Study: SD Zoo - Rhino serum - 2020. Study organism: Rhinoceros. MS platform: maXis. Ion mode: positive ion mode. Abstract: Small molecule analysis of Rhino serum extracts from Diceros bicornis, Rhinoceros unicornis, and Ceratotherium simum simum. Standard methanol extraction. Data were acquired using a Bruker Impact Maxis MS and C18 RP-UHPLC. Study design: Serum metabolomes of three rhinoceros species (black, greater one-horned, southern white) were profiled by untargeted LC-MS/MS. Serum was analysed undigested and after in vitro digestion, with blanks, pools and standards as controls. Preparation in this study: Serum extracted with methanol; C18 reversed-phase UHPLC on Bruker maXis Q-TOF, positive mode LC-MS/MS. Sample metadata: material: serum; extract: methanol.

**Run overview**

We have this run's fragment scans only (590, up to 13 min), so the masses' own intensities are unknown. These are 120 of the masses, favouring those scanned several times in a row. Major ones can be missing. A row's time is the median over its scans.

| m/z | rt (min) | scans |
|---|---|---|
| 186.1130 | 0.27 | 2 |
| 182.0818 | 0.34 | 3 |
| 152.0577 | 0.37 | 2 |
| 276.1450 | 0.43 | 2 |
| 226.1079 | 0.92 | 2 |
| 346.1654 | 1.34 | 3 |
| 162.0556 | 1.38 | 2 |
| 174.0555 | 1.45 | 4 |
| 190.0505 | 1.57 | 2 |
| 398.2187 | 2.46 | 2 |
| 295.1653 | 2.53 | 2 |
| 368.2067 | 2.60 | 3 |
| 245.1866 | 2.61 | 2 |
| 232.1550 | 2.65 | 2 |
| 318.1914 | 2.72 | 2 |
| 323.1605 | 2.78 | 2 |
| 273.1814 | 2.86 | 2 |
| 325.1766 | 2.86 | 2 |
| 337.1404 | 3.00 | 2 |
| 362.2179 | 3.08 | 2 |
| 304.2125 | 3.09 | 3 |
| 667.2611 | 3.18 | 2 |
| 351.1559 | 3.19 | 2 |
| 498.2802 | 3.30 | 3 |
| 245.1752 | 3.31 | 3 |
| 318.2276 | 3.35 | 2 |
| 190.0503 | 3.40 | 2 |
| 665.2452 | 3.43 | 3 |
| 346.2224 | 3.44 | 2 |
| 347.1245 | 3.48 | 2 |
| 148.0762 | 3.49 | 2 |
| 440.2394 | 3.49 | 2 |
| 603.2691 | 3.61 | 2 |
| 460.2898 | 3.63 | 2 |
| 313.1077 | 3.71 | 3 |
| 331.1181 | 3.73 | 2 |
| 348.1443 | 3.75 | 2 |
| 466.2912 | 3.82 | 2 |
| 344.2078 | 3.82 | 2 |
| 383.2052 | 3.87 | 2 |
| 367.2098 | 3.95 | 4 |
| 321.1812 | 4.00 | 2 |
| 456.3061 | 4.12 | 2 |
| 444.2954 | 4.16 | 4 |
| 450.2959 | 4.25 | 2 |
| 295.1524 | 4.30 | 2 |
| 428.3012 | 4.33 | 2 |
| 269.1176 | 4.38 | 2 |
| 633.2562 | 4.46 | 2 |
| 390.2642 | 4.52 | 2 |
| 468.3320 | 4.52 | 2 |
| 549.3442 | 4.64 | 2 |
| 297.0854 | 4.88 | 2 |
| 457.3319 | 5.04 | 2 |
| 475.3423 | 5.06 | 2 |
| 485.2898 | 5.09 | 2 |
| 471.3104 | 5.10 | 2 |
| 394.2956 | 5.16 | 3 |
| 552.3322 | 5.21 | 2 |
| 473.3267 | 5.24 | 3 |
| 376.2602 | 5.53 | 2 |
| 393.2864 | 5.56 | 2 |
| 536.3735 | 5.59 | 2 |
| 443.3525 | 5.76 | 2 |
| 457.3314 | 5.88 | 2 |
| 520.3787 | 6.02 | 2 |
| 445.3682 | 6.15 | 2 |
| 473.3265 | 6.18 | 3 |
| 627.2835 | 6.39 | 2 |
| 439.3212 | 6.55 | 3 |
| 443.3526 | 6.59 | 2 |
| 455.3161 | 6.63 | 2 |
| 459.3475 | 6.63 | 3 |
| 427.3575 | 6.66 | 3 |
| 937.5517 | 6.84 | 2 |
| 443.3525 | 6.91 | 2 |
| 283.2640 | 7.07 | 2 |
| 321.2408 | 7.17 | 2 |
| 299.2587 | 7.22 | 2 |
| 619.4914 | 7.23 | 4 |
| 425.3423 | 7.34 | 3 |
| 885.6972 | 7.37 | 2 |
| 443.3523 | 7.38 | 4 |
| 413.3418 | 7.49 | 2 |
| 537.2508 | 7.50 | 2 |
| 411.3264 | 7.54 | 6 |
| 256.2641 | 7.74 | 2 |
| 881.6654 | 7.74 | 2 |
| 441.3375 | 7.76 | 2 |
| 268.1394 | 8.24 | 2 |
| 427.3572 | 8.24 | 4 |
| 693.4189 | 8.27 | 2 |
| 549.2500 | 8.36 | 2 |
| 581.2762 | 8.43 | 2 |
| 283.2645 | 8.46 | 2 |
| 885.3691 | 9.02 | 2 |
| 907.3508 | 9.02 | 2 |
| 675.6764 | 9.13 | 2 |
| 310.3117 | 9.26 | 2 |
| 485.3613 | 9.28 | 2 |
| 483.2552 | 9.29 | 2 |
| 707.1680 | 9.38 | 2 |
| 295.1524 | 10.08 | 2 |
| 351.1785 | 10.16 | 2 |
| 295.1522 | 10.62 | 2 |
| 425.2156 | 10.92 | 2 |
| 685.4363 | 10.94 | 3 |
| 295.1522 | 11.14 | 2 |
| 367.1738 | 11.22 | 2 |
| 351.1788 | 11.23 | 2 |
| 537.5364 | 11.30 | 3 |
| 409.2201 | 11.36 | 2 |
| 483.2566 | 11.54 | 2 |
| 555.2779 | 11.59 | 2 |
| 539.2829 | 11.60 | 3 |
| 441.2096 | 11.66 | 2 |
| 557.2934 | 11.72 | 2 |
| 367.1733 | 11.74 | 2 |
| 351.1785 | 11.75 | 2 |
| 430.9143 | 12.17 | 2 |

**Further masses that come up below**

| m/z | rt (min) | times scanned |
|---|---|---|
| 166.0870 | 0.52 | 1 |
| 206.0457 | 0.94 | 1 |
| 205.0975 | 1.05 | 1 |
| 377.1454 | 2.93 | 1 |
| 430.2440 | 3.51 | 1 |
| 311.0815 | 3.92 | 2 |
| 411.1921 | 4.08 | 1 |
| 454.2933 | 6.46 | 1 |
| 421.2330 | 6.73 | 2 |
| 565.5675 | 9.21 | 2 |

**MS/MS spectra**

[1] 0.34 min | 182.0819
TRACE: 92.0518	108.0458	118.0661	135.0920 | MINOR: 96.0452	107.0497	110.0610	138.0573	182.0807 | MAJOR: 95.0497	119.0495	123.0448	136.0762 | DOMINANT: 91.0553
Formula C9H11NO3, ion [M+H]+. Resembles Tyrosine (NC(Cc1ccc(O)cc1)C(=O)O) but not peak for peak; possibly an isomer. Belongs to Carboxylic acids and derivatives.
Fragment ions:
91.0553 C7H7+
95.0497 C6H7O+
107.0497 C7H7O+
119.0495 C8H7O+
123.0448 C7H7O2+
136.0762 C8H10NO+
182.0807 C9H12NO3+ (precursor)

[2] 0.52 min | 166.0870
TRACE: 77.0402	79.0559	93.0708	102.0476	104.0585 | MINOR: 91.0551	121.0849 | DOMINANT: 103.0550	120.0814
[M+H]+, C9H11NO2, c1ccccc1CC(N)C(=O)O, Phenylalanine [level 2]. Class: Organic acids and derivatives > Carboxylic acids and derivatives.
Fragment ions:
91.0551 C7H7+ benzyl/tropylium
93.0708 C7H9+ from *Cc1ccccc1
103.0550 C8H7+
120.0814 C8H10N+ phenylalanine immonium

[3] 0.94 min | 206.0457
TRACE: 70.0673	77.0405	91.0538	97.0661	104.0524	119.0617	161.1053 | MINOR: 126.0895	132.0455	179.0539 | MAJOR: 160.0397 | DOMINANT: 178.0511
Tentatively xanthurenic acid, O=C(O)c1cc(O)c2cccc(O)c2n1 (C10H7NO4, [M+H]+). Class: Quinolines and derivatives.
Ranked candidates for C10H7NO4 [M+H]+:
xanthurenic acid, O=C(O)c1cc(O)c2cccc(O)c2n1, p=0.64
6-hydroxykynurenic acid, O=C(O)c1cc(=O)c2cc(O)ccc2[nH]1, p=0.04
something else, p=0.32
Fragment ions:
91.0538 C7H7+
132.0455 C8H6NO+
160.0397 C9H6NO2+
178.0511 C9H8NO3+

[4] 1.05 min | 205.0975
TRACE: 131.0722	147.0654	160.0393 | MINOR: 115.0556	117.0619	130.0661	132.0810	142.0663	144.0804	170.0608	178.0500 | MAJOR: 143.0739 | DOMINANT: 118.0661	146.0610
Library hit: Tryptophan; C11H12N2O2; [M+H]+; NC(Cc1c[nH]c2ccccc12)C(=O)O. Class: Organoheterocyclic compounds / Indoles and derivatives.
Fragment ions:
115.0556 C9H7+
118.0661 C8H8N+ from *c1c[nH]c2ccccc12
130.0661 C9H8N+ indolylmethyl (quinolinium)
132.0810 C9H10N+ from *Cc1c[nH]c2ccccc12
142.0663 C10H8N+
143.0739 C10H9N+•
146.0610 C9H8NO+
170.0608 C11H8NO+

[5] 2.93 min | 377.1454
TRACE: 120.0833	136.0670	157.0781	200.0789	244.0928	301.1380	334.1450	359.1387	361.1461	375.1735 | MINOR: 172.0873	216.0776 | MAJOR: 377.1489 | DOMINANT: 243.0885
Tentatively Riboflavin, Cc1cc2nc3c(=O)[nH]c(=O)nc-3n(CC(O)C(O)C(O)CO)c2cc1C (C17H20N4O6, [M+H]+). Class: Pteridines and derivatives.
Ranked candidates for C17H20N4O6 [M+H]+:
Riboflavin, Cc1cc2nc3c(=O)[nH]c(=O)nc-3n(CC(O)C(O)C(O)CO)c2cc1C, p=0.58
Cc1ccc2c(nc3c(=O)[nH]c(=O)nc-3n2CC(O)C(O)C(O)CO)c1C, p=0.08
something else, p=0.34
Fragment ions:
157.0781 C10H9N2+
172.0873 C10H10N3+
216.0776 C11H10N3O2+
359.1387 C17H19N4O5+
377.1489 C17H21N4O6+ (precursor)

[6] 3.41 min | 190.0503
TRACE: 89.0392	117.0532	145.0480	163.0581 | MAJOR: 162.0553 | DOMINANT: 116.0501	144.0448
[M+H]+, C10H7NO3, O=C(O)c1cc(O)c2ccccc2n1, Kynurenic acid [level 2]. (Quinolines and derivatives).
Fragment ions:
89.0392 C7H5+
116.0501 C8H6N+
144.0448 C9H6NO+
162.0553 C9H8NO2+

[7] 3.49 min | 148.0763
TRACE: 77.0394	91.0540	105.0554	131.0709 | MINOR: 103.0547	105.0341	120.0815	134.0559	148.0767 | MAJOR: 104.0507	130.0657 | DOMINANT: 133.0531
C9H9NO, seen as [M+H]+. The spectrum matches 3-methyl-2-oxindole, CC1C(=O)Nc2ccccc21 (MSI level 2). Alternative with the same formula: Cc1c(O)[nH]c2ccccc12.
Fragment ions:
77.0394 C6H5+
91.0540 C7H7+
103.0547 C8H7+
104.0507 C7H6N+
105.0341 C7H5O+
120.0815 C8H10N+
130.0657 C9H8N+
133.0531 C8H7NO+•
148.0767 C9H10NO+ (precursor)

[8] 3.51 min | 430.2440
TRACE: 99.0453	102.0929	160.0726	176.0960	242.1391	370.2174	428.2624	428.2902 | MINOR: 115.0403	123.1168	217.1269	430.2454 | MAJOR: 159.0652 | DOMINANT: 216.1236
Likely COC(=O)CCC(=O)OCCN1C(C)(C)CC(OC(=O)CCC(=O)OC)CC1(C)C (C21H35NO8, [M+H]+).
Ranked candidates for C21H35NO8 [M+H]+:
COC(=O)CCC(=O)OCCN1C(C)(C)CC(OC(=O)CCC(=O)OC)CC1(C)C, p=0.75
something else, p=0.25
Fragment ions:
99.0453 C5H7O2+
102.0929 C5H12NO+
115.0403 C5H7O3+ from *C(=O)CCC(=O)OC
123.1168 C9H15+
159.0652 C7H11O4+ from *CCOC(=O)CCC(=O)OC
216.1236 C10H18NO4+
242.1391 C12H20NO4+
430.2454 C21H36NO8+ (precursor)

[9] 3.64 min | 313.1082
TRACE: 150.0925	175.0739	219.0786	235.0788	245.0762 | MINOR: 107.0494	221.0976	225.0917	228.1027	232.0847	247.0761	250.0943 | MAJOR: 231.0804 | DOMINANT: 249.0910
C18H17O5+; most likely C18H16O5 as [M+H]+. No structure assigned.
Fragment ions:
107.0494 C7H7O+
221.0976 C16H13O+
225.0917 C15H13O2+
231.0804 C17H11O+
247.0761 C17H11O2+
249.0910 C17H13O2+

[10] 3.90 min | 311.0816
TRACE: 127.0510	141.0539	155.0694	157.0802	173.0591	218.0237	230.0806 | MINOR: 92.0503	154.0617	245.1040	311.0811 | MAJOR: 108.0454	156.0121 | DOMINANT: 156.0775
Likely Sulfadimethoxine, COc1cc(NS(=O)(=O)c2ccc(N)cc2)nc(OC)n1 (C12H14N4O4S, [M+H]+). Class: Benzene and substituted derivatives.
Ranked candidates for C12H14N4O4S [M+H]+:
Sulfadimethoxine, COc1cc(NS(=O)(=O)c2ccc(N)cc2)nc(OC)n1, p=0.79
sulphamoprine, COc1cc(OC)nc(NS(=O)(=O)c2ccc(N)cc2)n1, p=0.09
Sulfadoxine, COc1ncnc(NS(=O)(=O)c2ccc(N)cc2)c1OC, p=0.05
something else, p=0.07
Fragment ions:
92.0503 C6H6N+ from *c1ccc(N)cc1
108.0454 C6H6NO+
154.0617 C6H8N3O2+ from *Nc1cc(OC)nc(OC)n1
156.0121 C6H6NO2S+ from *S(=O)(=O)c1ccc(N)cc1
156.0775 C6H10N3O2+ from *Nc1cc(OC)nc(OC)n1
218.0237 C6H8N3O4S+ from *S(=O)(=O)Nc1cc(OC)nc(OC)n1
245.1040 C12H13N4O2+
311.0811 C12H15N4O4S+ (precursor)

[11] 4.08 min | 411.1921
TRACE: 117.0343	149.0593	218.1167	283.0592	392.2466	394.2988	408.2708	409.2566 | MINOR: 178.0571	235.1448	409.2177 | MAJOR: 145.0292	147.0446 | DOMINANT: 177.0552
Likely COc1cc(C=CC(=O)NCCCCNC(=O)C=Cc2ccc(O)cc2)ccc1O (C23H26N2O5, [M+H]+). Class: Cinnamic acids and derivatives.
Ranked candidates for C23H26N2O5 [M+H]+:
COc1cc(C=CC(=O)NCCCCNC(=O)C=Cc2ccc(O)cc2)ccc1O, p=0.75
something else, p=0.25
Fragment ions:
117.0343 C8H5O+
145.0292 C9H5O2+
147.0446 C9H7O2+ coumaroyl acylium
177.0552 C10H9O3+ feruloyl acylium
235.1448 C13H19N2O2+ from *NCCCCNC(=O)C=Cc1ccc(O)cc1

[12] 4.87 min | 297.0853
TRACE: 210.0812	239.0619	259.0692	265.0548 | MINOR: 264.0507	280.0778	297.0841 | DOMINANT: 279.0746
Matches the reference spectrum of Flunixin. Formula C14H11F3N2O2, ion [M+H]+, structure C(F)(F)(F)c1cccc(Nc2ncccc2C(=O)O)c1C.
Fragment ions:
264.0507 C13H7F3N2O+•
279.0746 C14H10F3N2O+
297.0841 C14H12F3N2O2+ (precursor)

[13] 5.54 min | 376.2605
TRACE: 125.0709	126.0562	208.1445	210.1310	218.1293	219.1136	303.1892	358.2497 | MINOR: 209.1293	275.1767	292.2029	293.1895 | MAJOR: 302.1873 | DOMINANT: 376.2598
Likely CC(C)(C)C(=O)Nc1cc(NC(=O)C(C)(C)C)cc(NC(=O)C(C)(C)C)c1 (C21H33N3O3, [M+H]+). Class: Benzene and substituted derivatives.
Ranked candidates for C21H33N3O3 [M+H]+:
CC(C)(C)C(=O)Nc1cc(NC(=O)C(C)(C)C)cc(NC(=O)C(C)(C)C)c1, p=0.71
something else, p=0.29
Fragment ions:
125.0709 C6H9N2O+
126.0562 C6H8NO2+
208.1445 C11H18N3O+
209.1293 C11H17N2O2+
218.1293 C12H16N3O+
219.1136 C12H15N2O2+
275.1767 C16H23N2O2+ from *c1cc(NC(=O)C(C)(C)C)cc(NC(=O)C(C)(C)C)c1
292.2029 C16H26N3O2+ from *Nc1cc(NC(=O)C(C)(C)C)cc(NC(=O)C(C)(C)C)c1
293.1895 C16H25N2O3+
302.1873 C17H24N3O2+
358.2497 C21H32N3O2+
376.2598 C21H34N3O3+ (precursor)

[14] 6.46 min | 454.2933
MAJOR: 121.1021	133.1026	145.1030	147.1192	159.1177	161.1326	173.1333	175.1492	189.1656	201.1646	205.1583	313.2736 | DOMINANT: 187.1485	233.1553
lysophosphatidylethanolamine; LPE 16:0; C21H44NO7P; [M+H]+. Branching and the place of the chain on the backbone are not determined.
Fragment ions:
121.1021 C9H13+
133.1026 C10H13+
145.1030 C11H13+
159.1177 C12H15+
161.1326 C12H17+
173.1333 C13H17+
175.1492 C13H19+
187.1485 C14H19+
189.1656 C14H21+
201.1646 C15H21+
233.1553 C15H21O2+
313.2736 C19H37O3+

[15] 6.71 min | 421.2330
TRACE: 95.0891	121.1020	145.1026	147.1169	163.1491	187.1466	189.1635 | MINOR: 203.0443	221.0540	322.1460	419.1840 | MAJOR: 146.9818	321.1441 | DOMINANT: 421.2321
Likely Tri(butoxyethyl)phosphate, CCCCOCCOP(=O)(OCCOCCCC)OCCOCCCC (C18H39O7P, [M+Na]+). Class: Organic phosphoric acids and derivatives.
Ranked candidates for C18H39O7P [M+Na]+:
Tri(butoxyethyl)phosphate, CCCCOCCOP(=O)(OCCOCCCC)OCCOCCCC, p=0.78
tris[2-(2-methylpropoxy)ethyl] phosphate, CC(C)COCCOP(=O)(OCCOCC(C)C)OCCOCC(C)C, p=0.08
something else, p=0.14
Fragment ions:
121.1020 C9H13+
145.1026 C11H13+
146.9818 C2H5NaO4P+
147.1169 C11H15+
163.1491 C12H19+
203.0443 C6H13NaO4P+
321.1441 C12H27NaO6P+
421.2321 C18H39NaO7P+ (precursor)

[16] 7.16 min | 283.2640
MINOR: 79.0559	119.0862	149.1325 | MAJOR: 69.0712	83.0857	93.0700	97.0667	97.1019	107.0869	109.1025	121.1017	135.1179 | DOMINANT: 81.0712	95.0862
Level 3: C18H34O2 | [M+H]+ | FA 18:1 or isomer.
Fragment ions:
69.0712 C5H9+
81.0712 C6H9+
83.0857 C6H11+
93.0700 C7H9+
95.0862 C7H11+
97.1019 C7H13+
107.0869 C8H11+
109.1025 C8H13+
119.0862 C9H11+
121.1017 C9H13+
135.1179 C10H15+
149.1325 C11H17+

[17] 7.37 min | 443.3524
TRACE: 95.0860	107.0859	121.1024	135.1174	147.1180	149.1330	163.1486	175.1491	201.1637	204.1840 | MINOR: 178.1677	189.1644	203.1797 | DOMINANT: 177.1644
C29H47O3+; most likely C29H46O3 as [M+H]+. No structure assigned. Class: Prenol lipids.
Fragment ions:
95.0860 C7H11+
107.0859 C8H11+
121.1024 C9H13+
135.1174 C10H15+
147.1180 C11H15+
149.1330 C11H17+
163.1486 C12H19+
175.1491 C13H19+
177.1644 C13H21+
189.1644 C14H21+
201.1637 C15H21+
203.1797 C15H23+

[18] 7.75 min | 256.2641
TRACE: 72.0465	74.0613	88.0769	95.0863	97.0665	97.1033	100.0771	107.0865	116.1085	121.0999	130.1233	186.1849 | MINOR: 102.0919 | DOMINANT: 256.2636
[M+H]+ of C16H33NO; probably Palmitamide, CCCCCCCCCCCCCCCC(N)=O or a near isomer. Class: Fatty Acyls.
Fragment ions:
74.0613 C3H8NO+
88.0769 C4H10NO+
95.0863 C7H11+
97.0665 C6H9O+
100.0771 C5H10NO+
102.0919 C5H12NO+
107.0865 C8H11+
116.1085 C6H14NO+
130.1233 C7H16NO+
186.1849 C11H24NO+
256.2636 C16H34NO+ (precursor)

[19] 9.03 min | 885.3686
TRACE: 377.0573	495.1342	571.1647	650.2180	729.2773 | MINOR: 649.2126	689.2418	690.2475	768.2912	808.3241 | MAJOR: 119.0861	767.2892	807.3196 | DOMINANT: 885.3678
Tentatively CC(C)(c1ccccc1)c1ccc(OP2(=O)OCC3(CO2)COP(=O)(Oc2ccc(C(C)(C)c4ccccc4)cc2C(C)(C)c2ccccc2)OC3)c(C(C)(C)c2ccccc2)c1 (C53H58O8P2, [M+H]+).
Ranked candidates for C53H58O8P2 [M+H]+:
CC(C)(c1ccccc1)c1ccc(OP2(=O)OCC3(CO2)COP(=O)(Oc2ccc(C(C)(C)c4ccccc4)cc2C(C)(C)c2ccccc2)OC3)c(C(C)(C)c2ccccc2)c1, p=0.55
something else, p=0.45
Fragment ions:
119.0861 C9H11+
495.1342 C23H29O8P2+
689.2418 C38H43O8P2+
729.2773 C41H47O8P2+
885.3678 C53H59O8P2+ (precursor)

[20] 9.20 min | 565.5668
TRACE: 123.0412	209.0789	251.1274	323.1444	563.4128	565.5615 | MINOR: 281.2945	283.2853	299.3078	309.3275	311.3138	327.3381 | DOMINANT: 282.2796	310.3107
[M+H]+ of C36H72N2O2; probably N-[2-(hexadecanoylamino)ethyl]octadecanamide, CCCCCCCCCCCCCCCCCC(=O)NCCNC(=O)CCCCCCCCCCCCCCC or a near isomer. Class: Fatty Acyls. A better scan would help confirm this.
Fragment ions:
282.2796 C18H36NO+
299.3078 C18H39N2O+
309.3275 C20H41N2+
310.3107 C20H40NO+
327.3381 C20H43N2O+

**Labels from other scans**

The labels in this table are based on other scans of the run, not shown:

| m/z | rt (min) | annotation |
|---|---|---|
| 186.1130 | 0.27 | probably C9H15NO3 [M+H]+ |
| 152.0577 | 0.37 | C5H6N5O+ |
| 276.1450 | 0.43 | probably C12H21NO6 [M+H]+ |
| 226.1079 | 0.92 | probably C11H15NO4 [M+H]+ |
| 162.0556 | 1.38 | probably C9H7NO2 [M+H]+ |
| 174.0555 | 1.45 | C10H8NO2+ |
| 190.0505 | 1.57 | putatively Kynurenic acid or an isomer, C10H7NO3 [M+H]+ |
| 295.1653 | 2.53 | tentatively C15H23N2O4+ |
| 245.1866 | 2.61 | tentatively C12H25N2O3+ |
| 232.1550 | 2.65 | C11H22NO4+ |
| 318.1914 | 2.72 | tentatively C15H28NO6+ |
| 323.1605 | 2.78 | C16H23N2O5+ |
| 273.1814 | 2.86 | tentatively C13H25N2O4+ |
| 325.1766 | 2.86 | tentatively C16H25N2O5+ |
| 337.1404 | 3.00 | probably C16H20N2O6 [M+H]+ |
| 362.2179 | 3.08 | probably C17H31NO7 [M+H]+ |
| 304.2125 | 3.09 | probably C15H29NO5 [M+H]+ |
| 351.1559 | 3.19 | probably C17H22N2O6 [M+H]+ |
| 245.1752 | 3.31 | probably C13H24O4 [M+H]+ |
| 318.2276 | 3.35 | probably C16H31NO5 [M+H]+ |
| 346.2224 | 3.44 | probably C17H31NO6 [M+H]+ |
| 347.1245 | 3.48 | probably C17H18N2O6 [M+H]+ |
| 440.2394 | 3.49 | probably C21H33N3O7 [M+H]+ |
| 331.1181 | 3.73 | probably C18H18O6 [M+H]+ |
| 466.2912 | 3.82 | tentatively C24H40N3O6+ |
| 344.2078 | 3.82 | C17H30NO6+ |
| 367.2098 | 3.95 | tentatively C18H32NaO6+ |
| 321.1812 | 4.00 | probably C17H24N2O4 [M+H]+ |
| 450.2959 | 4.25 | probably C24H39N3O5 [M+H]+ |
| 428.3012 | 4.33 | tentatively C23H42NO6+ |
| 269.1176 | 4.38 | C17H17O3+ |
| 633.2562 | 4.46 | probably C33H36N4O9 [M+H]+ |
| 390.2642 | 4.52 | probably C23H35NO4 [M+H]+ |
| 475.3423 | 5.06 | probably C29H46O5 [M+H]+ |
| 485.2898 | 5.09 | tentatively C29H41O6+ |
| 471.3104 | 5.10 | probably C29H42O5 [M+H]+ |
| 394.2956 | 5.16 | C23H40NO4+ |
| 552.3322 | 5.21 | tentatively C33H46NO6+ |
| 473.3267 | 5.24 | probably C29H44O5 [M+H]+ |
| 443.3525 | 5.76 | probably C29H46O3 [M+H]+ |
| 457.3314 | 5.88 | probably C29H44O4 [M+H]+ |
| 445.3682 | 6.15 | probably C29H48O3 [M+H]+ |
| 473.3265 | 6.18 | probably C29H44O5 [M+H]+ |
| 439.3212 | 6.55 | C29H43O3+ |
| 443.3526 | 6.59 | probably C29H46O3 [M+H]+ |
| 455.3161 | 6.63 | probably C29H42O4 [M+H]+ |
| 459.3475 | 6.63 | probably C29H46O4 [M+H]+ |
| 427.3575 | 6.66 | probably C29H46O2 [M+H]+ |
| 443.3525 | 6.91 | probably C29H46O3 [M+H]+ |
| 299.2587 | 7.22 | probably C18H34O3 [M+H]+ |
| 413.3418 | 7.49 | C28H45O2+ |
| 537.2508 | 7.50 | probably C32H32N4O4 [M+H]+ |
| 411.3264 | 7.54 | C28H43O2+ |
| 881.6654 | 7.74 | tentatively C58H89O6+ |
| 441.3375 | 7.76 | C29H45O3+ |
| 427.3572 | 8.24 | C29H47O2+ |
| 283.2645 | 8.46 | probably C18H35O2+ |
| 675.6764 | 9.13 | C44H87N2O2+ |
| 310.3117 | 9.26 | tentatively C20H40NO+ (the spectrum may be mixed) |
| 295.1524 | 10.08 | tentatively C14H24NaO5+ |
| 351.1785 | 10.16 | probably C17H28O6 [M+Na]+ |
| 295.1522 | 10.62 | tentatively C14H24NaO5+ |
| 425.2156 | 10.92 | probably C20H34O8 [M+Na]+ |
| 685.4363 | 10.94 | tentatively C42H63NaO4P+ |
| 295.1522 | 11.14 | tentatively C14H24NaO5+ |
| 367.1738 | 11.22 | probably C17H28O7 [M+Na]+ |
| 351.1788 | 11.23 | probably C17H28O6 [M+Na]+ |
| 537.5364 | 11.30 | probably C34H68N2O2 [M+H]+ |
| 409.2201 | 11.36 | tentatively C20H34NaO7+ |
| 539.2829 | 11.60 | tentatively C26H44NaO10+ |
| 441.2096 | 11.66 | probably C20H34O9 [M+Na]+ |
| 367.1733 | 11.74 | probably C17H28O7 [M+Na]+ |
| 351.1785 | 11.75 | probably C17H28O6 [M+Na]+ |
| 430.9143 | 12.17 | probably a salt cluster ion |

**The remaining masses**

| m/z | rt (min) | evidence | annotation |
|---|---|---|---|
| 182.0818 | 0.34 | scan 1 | tentatively Tyrosine or an isomer, C9H11NO3 [M+H]+ |
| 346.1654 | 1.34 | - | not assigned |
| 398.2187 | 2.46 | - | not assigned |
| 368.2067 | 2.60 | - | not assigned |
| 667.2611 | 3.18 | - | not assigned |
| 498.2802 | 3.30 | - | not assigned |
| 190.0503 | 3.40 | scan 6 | putatively Kynurenic acid, C10H7NO3 [M+H]+ |
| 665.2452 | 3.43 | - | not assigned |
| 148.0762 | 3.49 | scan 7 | putatively 3-methyl-2-oxindole or an isomer, C9H9NO [M+H]+ |
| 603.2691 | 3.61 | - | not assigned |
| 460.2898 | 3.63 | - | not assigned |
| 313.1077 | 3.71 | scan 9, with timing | probably [M+H-H2O]+ of the molecule that gives 331.1181 (C18H18O6) |
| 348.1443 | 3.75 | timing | probably [M+NH4]+ of the molecule that gives 331.1181 (C18H18O6) |
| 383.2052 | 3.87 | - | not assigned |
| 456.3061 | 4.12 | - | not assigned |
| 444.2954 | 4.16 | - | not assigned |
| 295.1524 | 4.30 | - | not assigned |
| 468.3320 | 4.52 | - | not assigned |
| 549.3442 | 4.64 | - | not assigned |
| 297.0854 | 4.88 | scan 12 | putatively Flunixin, C14H11F3N2O2 [M+H]+ |
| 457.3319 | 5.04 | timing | probably [M+H-H2O]+ of the molecule that gives 475.3423 (C29H46O5) |
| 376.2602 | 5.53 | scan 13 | likely CC(C)(C)C(=O)Nc1cc(NC(=O)C(C)(C)C)cc(NC(=O)C(C)(C)C)c1, C21H33N3O3 [M+H]+, usually a lab contaminant |
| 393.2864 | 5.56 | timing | probably [M+NH4]+ of the molecule that gives 376.2602 (C21H33N3O3), usually a lab contaminant |
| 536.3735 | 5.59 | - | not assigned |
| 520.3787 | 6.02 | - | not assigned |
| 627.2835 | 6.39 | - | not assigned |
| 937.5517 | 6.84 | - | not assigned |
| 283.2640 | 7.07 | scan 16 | tentatively FA 18:1 or an isomer, C18H34O2 [M+H]+ |
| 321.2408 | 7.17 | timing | probably [M+Na]+ of the molecule that gives 299.2587 (C18H34O3) |
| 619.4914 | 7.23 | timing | probably [2M+Na]+ of the molecule that gives 299.2587 (C18H34O3) |
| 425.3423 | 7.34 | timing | probably [M+H-H2O]+ of the molecule that gives 443.3523 (C29H46O3) |
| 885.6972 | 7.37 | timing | probably [2M+H]+ of the molecule that gives 443.3523 (C29H46O3) |
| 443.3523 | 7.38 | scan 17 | probably C29H46O3 [M+H]+ |
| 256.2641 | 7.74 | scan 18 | likely Palmitamide or an isomer, C16H33NO [M+H]+, usually a lab contaminant |
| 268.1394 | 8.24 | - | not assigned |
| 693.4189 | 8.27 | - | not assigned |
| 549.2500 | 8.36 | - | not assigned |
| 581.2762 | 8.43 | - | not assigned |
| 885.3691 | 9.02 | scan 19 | tentatively CC(C)(c1ccccc1)c1ccc(OP2(=O)OCC3(CO2)COP(=O)(Oc2ccc(C(C)(C)c4ccccc4)cc2C(C)(C)c2ccccc2)OC3)c(C(C)(C)c2ccccc2)c1, C53H58O8P2 [M+H]+, usually a lab contaminant |
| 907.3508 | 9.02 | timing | probably [M+Na]+ of the molecule that gives 885.3691 (C53H58O8P2), usually a lab contaminant |
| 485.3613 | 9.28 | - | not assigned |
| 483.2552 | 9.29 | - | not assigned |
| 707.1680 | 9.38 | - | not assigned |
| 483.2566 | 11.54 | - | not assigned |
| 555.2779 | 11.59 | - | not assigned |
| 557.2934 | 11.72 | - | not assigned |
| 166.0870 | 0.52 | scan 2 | putatively Phenylalanine, C9H11NO2 [M+H]+ |
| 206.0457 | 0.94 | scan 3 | tentatively xanthurenic acid, C10H7NO4 [M+H]+ |
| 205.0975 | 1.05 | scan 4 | putatively Tryptophan, C11H12N2O2 [M+H]+ |
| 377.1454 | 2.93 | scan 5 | tentatively Riboflavin, C17H20N4O6 [M+H]+ |
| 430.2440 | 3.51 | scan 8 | likely COC(=O)CCC(=O)OCCN1C(C)(C)CC(OC(=O)CCC(=O)OC)CC1(C)C, C21H35NO8 [M+H]+, usually a lab contaminant |
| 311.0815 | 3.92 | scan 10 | likely Sulfadimethoxine, C12H14N4O4S [M+H]+, often an added standard |
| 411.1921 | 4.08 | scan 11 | likely COc1cc(C=CC(=O)NCCCCNC(=O)C=Cc2ccc(O)cc2)ccc1O, C23H26N2O5 [M+H]+ |
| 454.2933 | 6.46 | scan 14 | LPE 16:0, C21H44NO7P [M+H]+ |
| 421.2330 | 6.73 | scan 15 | likely Tri(butoxyethyl)phosphate, C18H39O7P [M+Na]+, usually a lab contaminant |
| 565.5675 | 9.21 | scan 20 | likely N-[2-(hexadecanoylamino)ethyl]octadecanamide or an isomer, C36H72N2O2 [M+H]+, usually a lab contaminant |

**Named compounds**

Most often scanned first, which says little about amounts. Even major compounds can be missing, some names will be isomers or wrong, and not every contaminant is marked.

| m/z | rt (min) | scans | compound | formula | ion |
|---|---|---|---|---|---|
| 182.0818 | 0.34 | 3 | tentatively Tyrosine or an isomer | C9H11NO3 | [M+H]+ |
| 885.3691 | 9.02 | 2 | tentatively CC(C)(c1ccccc1)c1ccc(OP2(=O)OCC3(CO2)COP(=O)(Oc2ccc(C(C)(C)c4ccccc4)cc2C(C)(C)c2ccccc2)OC3)c(C(C)(C)c2ccccc2)c1, usually a lab contaminant | C53H58O8P2 | [M+H]+ |
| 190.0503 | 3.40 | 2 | putatively Kynurenic acid | C10H7NO3 | [M+H]+ |
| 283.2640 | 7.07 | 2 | tentatively FA 18:1 or an isomer | C18H34O2 | [M+H]+ |
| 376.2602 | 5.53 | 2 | likely CC(C)(C)C(=O)Nc1cc(NC(=O)C(C)(C)C)cc(NC(=O)C(C)(C)C)c1, usually a lab contaminant | C21H33N3O3 | [M+H]+ |
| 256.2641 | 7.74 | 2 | likely Palmitamide or an isomer, usually a lab contaminant | C16H33NO | [M+H]+ |
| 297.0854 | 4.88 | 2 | putatively Flunixin | C14H11F3N2O2 | [M+H]+ |
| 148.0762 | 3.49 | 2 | putatively 3-methyl-2-oxindole or an isomer | C9H9NO | [M+H]+ |
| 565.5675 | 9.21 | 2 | likely N-[2-(hexadecanoylamino)ethyl]octadecanamide or an isomer, usually a lab contaminant | C36H72N2O2 | [M+H]+ |
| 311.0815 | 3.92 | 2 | likely Sulfadimethoxine, often an added standard | C12H14N4O4S | [M+H]+ |
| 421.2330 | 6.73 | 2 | likely Tri(butoxyethyl)phosphate, usually a lab contaminant | C18H39O7P | [M+Na]+ |
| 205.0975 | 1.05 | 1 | putatively Tryptophan | C11H12N2O2 | [M+H]+ |
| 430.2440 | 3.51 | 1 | likely COC(=O)CCC(=O)OCCN1C(C)(C)CC(OC(=O)CCC(=O)OC)CC1(C)C, usually a lab contaminant | C21H35NO8 | [M+H]+ |
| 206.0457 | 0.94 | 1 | tentatively xanthurenic acid | C10H7NO4 | [M+H]+ |
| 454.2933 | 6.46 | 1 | LPE 16:0 | C21H44NO7P | [M+H]+ |
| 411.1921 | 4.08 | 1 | likely COc1cc(C=CC(=O)NCCCCNC(=O)C=Cc2ccc(O)cc2)ccc1O | C23H26N2O5 | [M+H]+ |
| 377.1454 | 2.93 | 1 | tentatively Riboflavin | C17H20N4O6 | [M+H]+ |
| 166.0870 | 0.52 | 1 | putatively Phenylalanine | C9H11NO2 | [M+H]+ |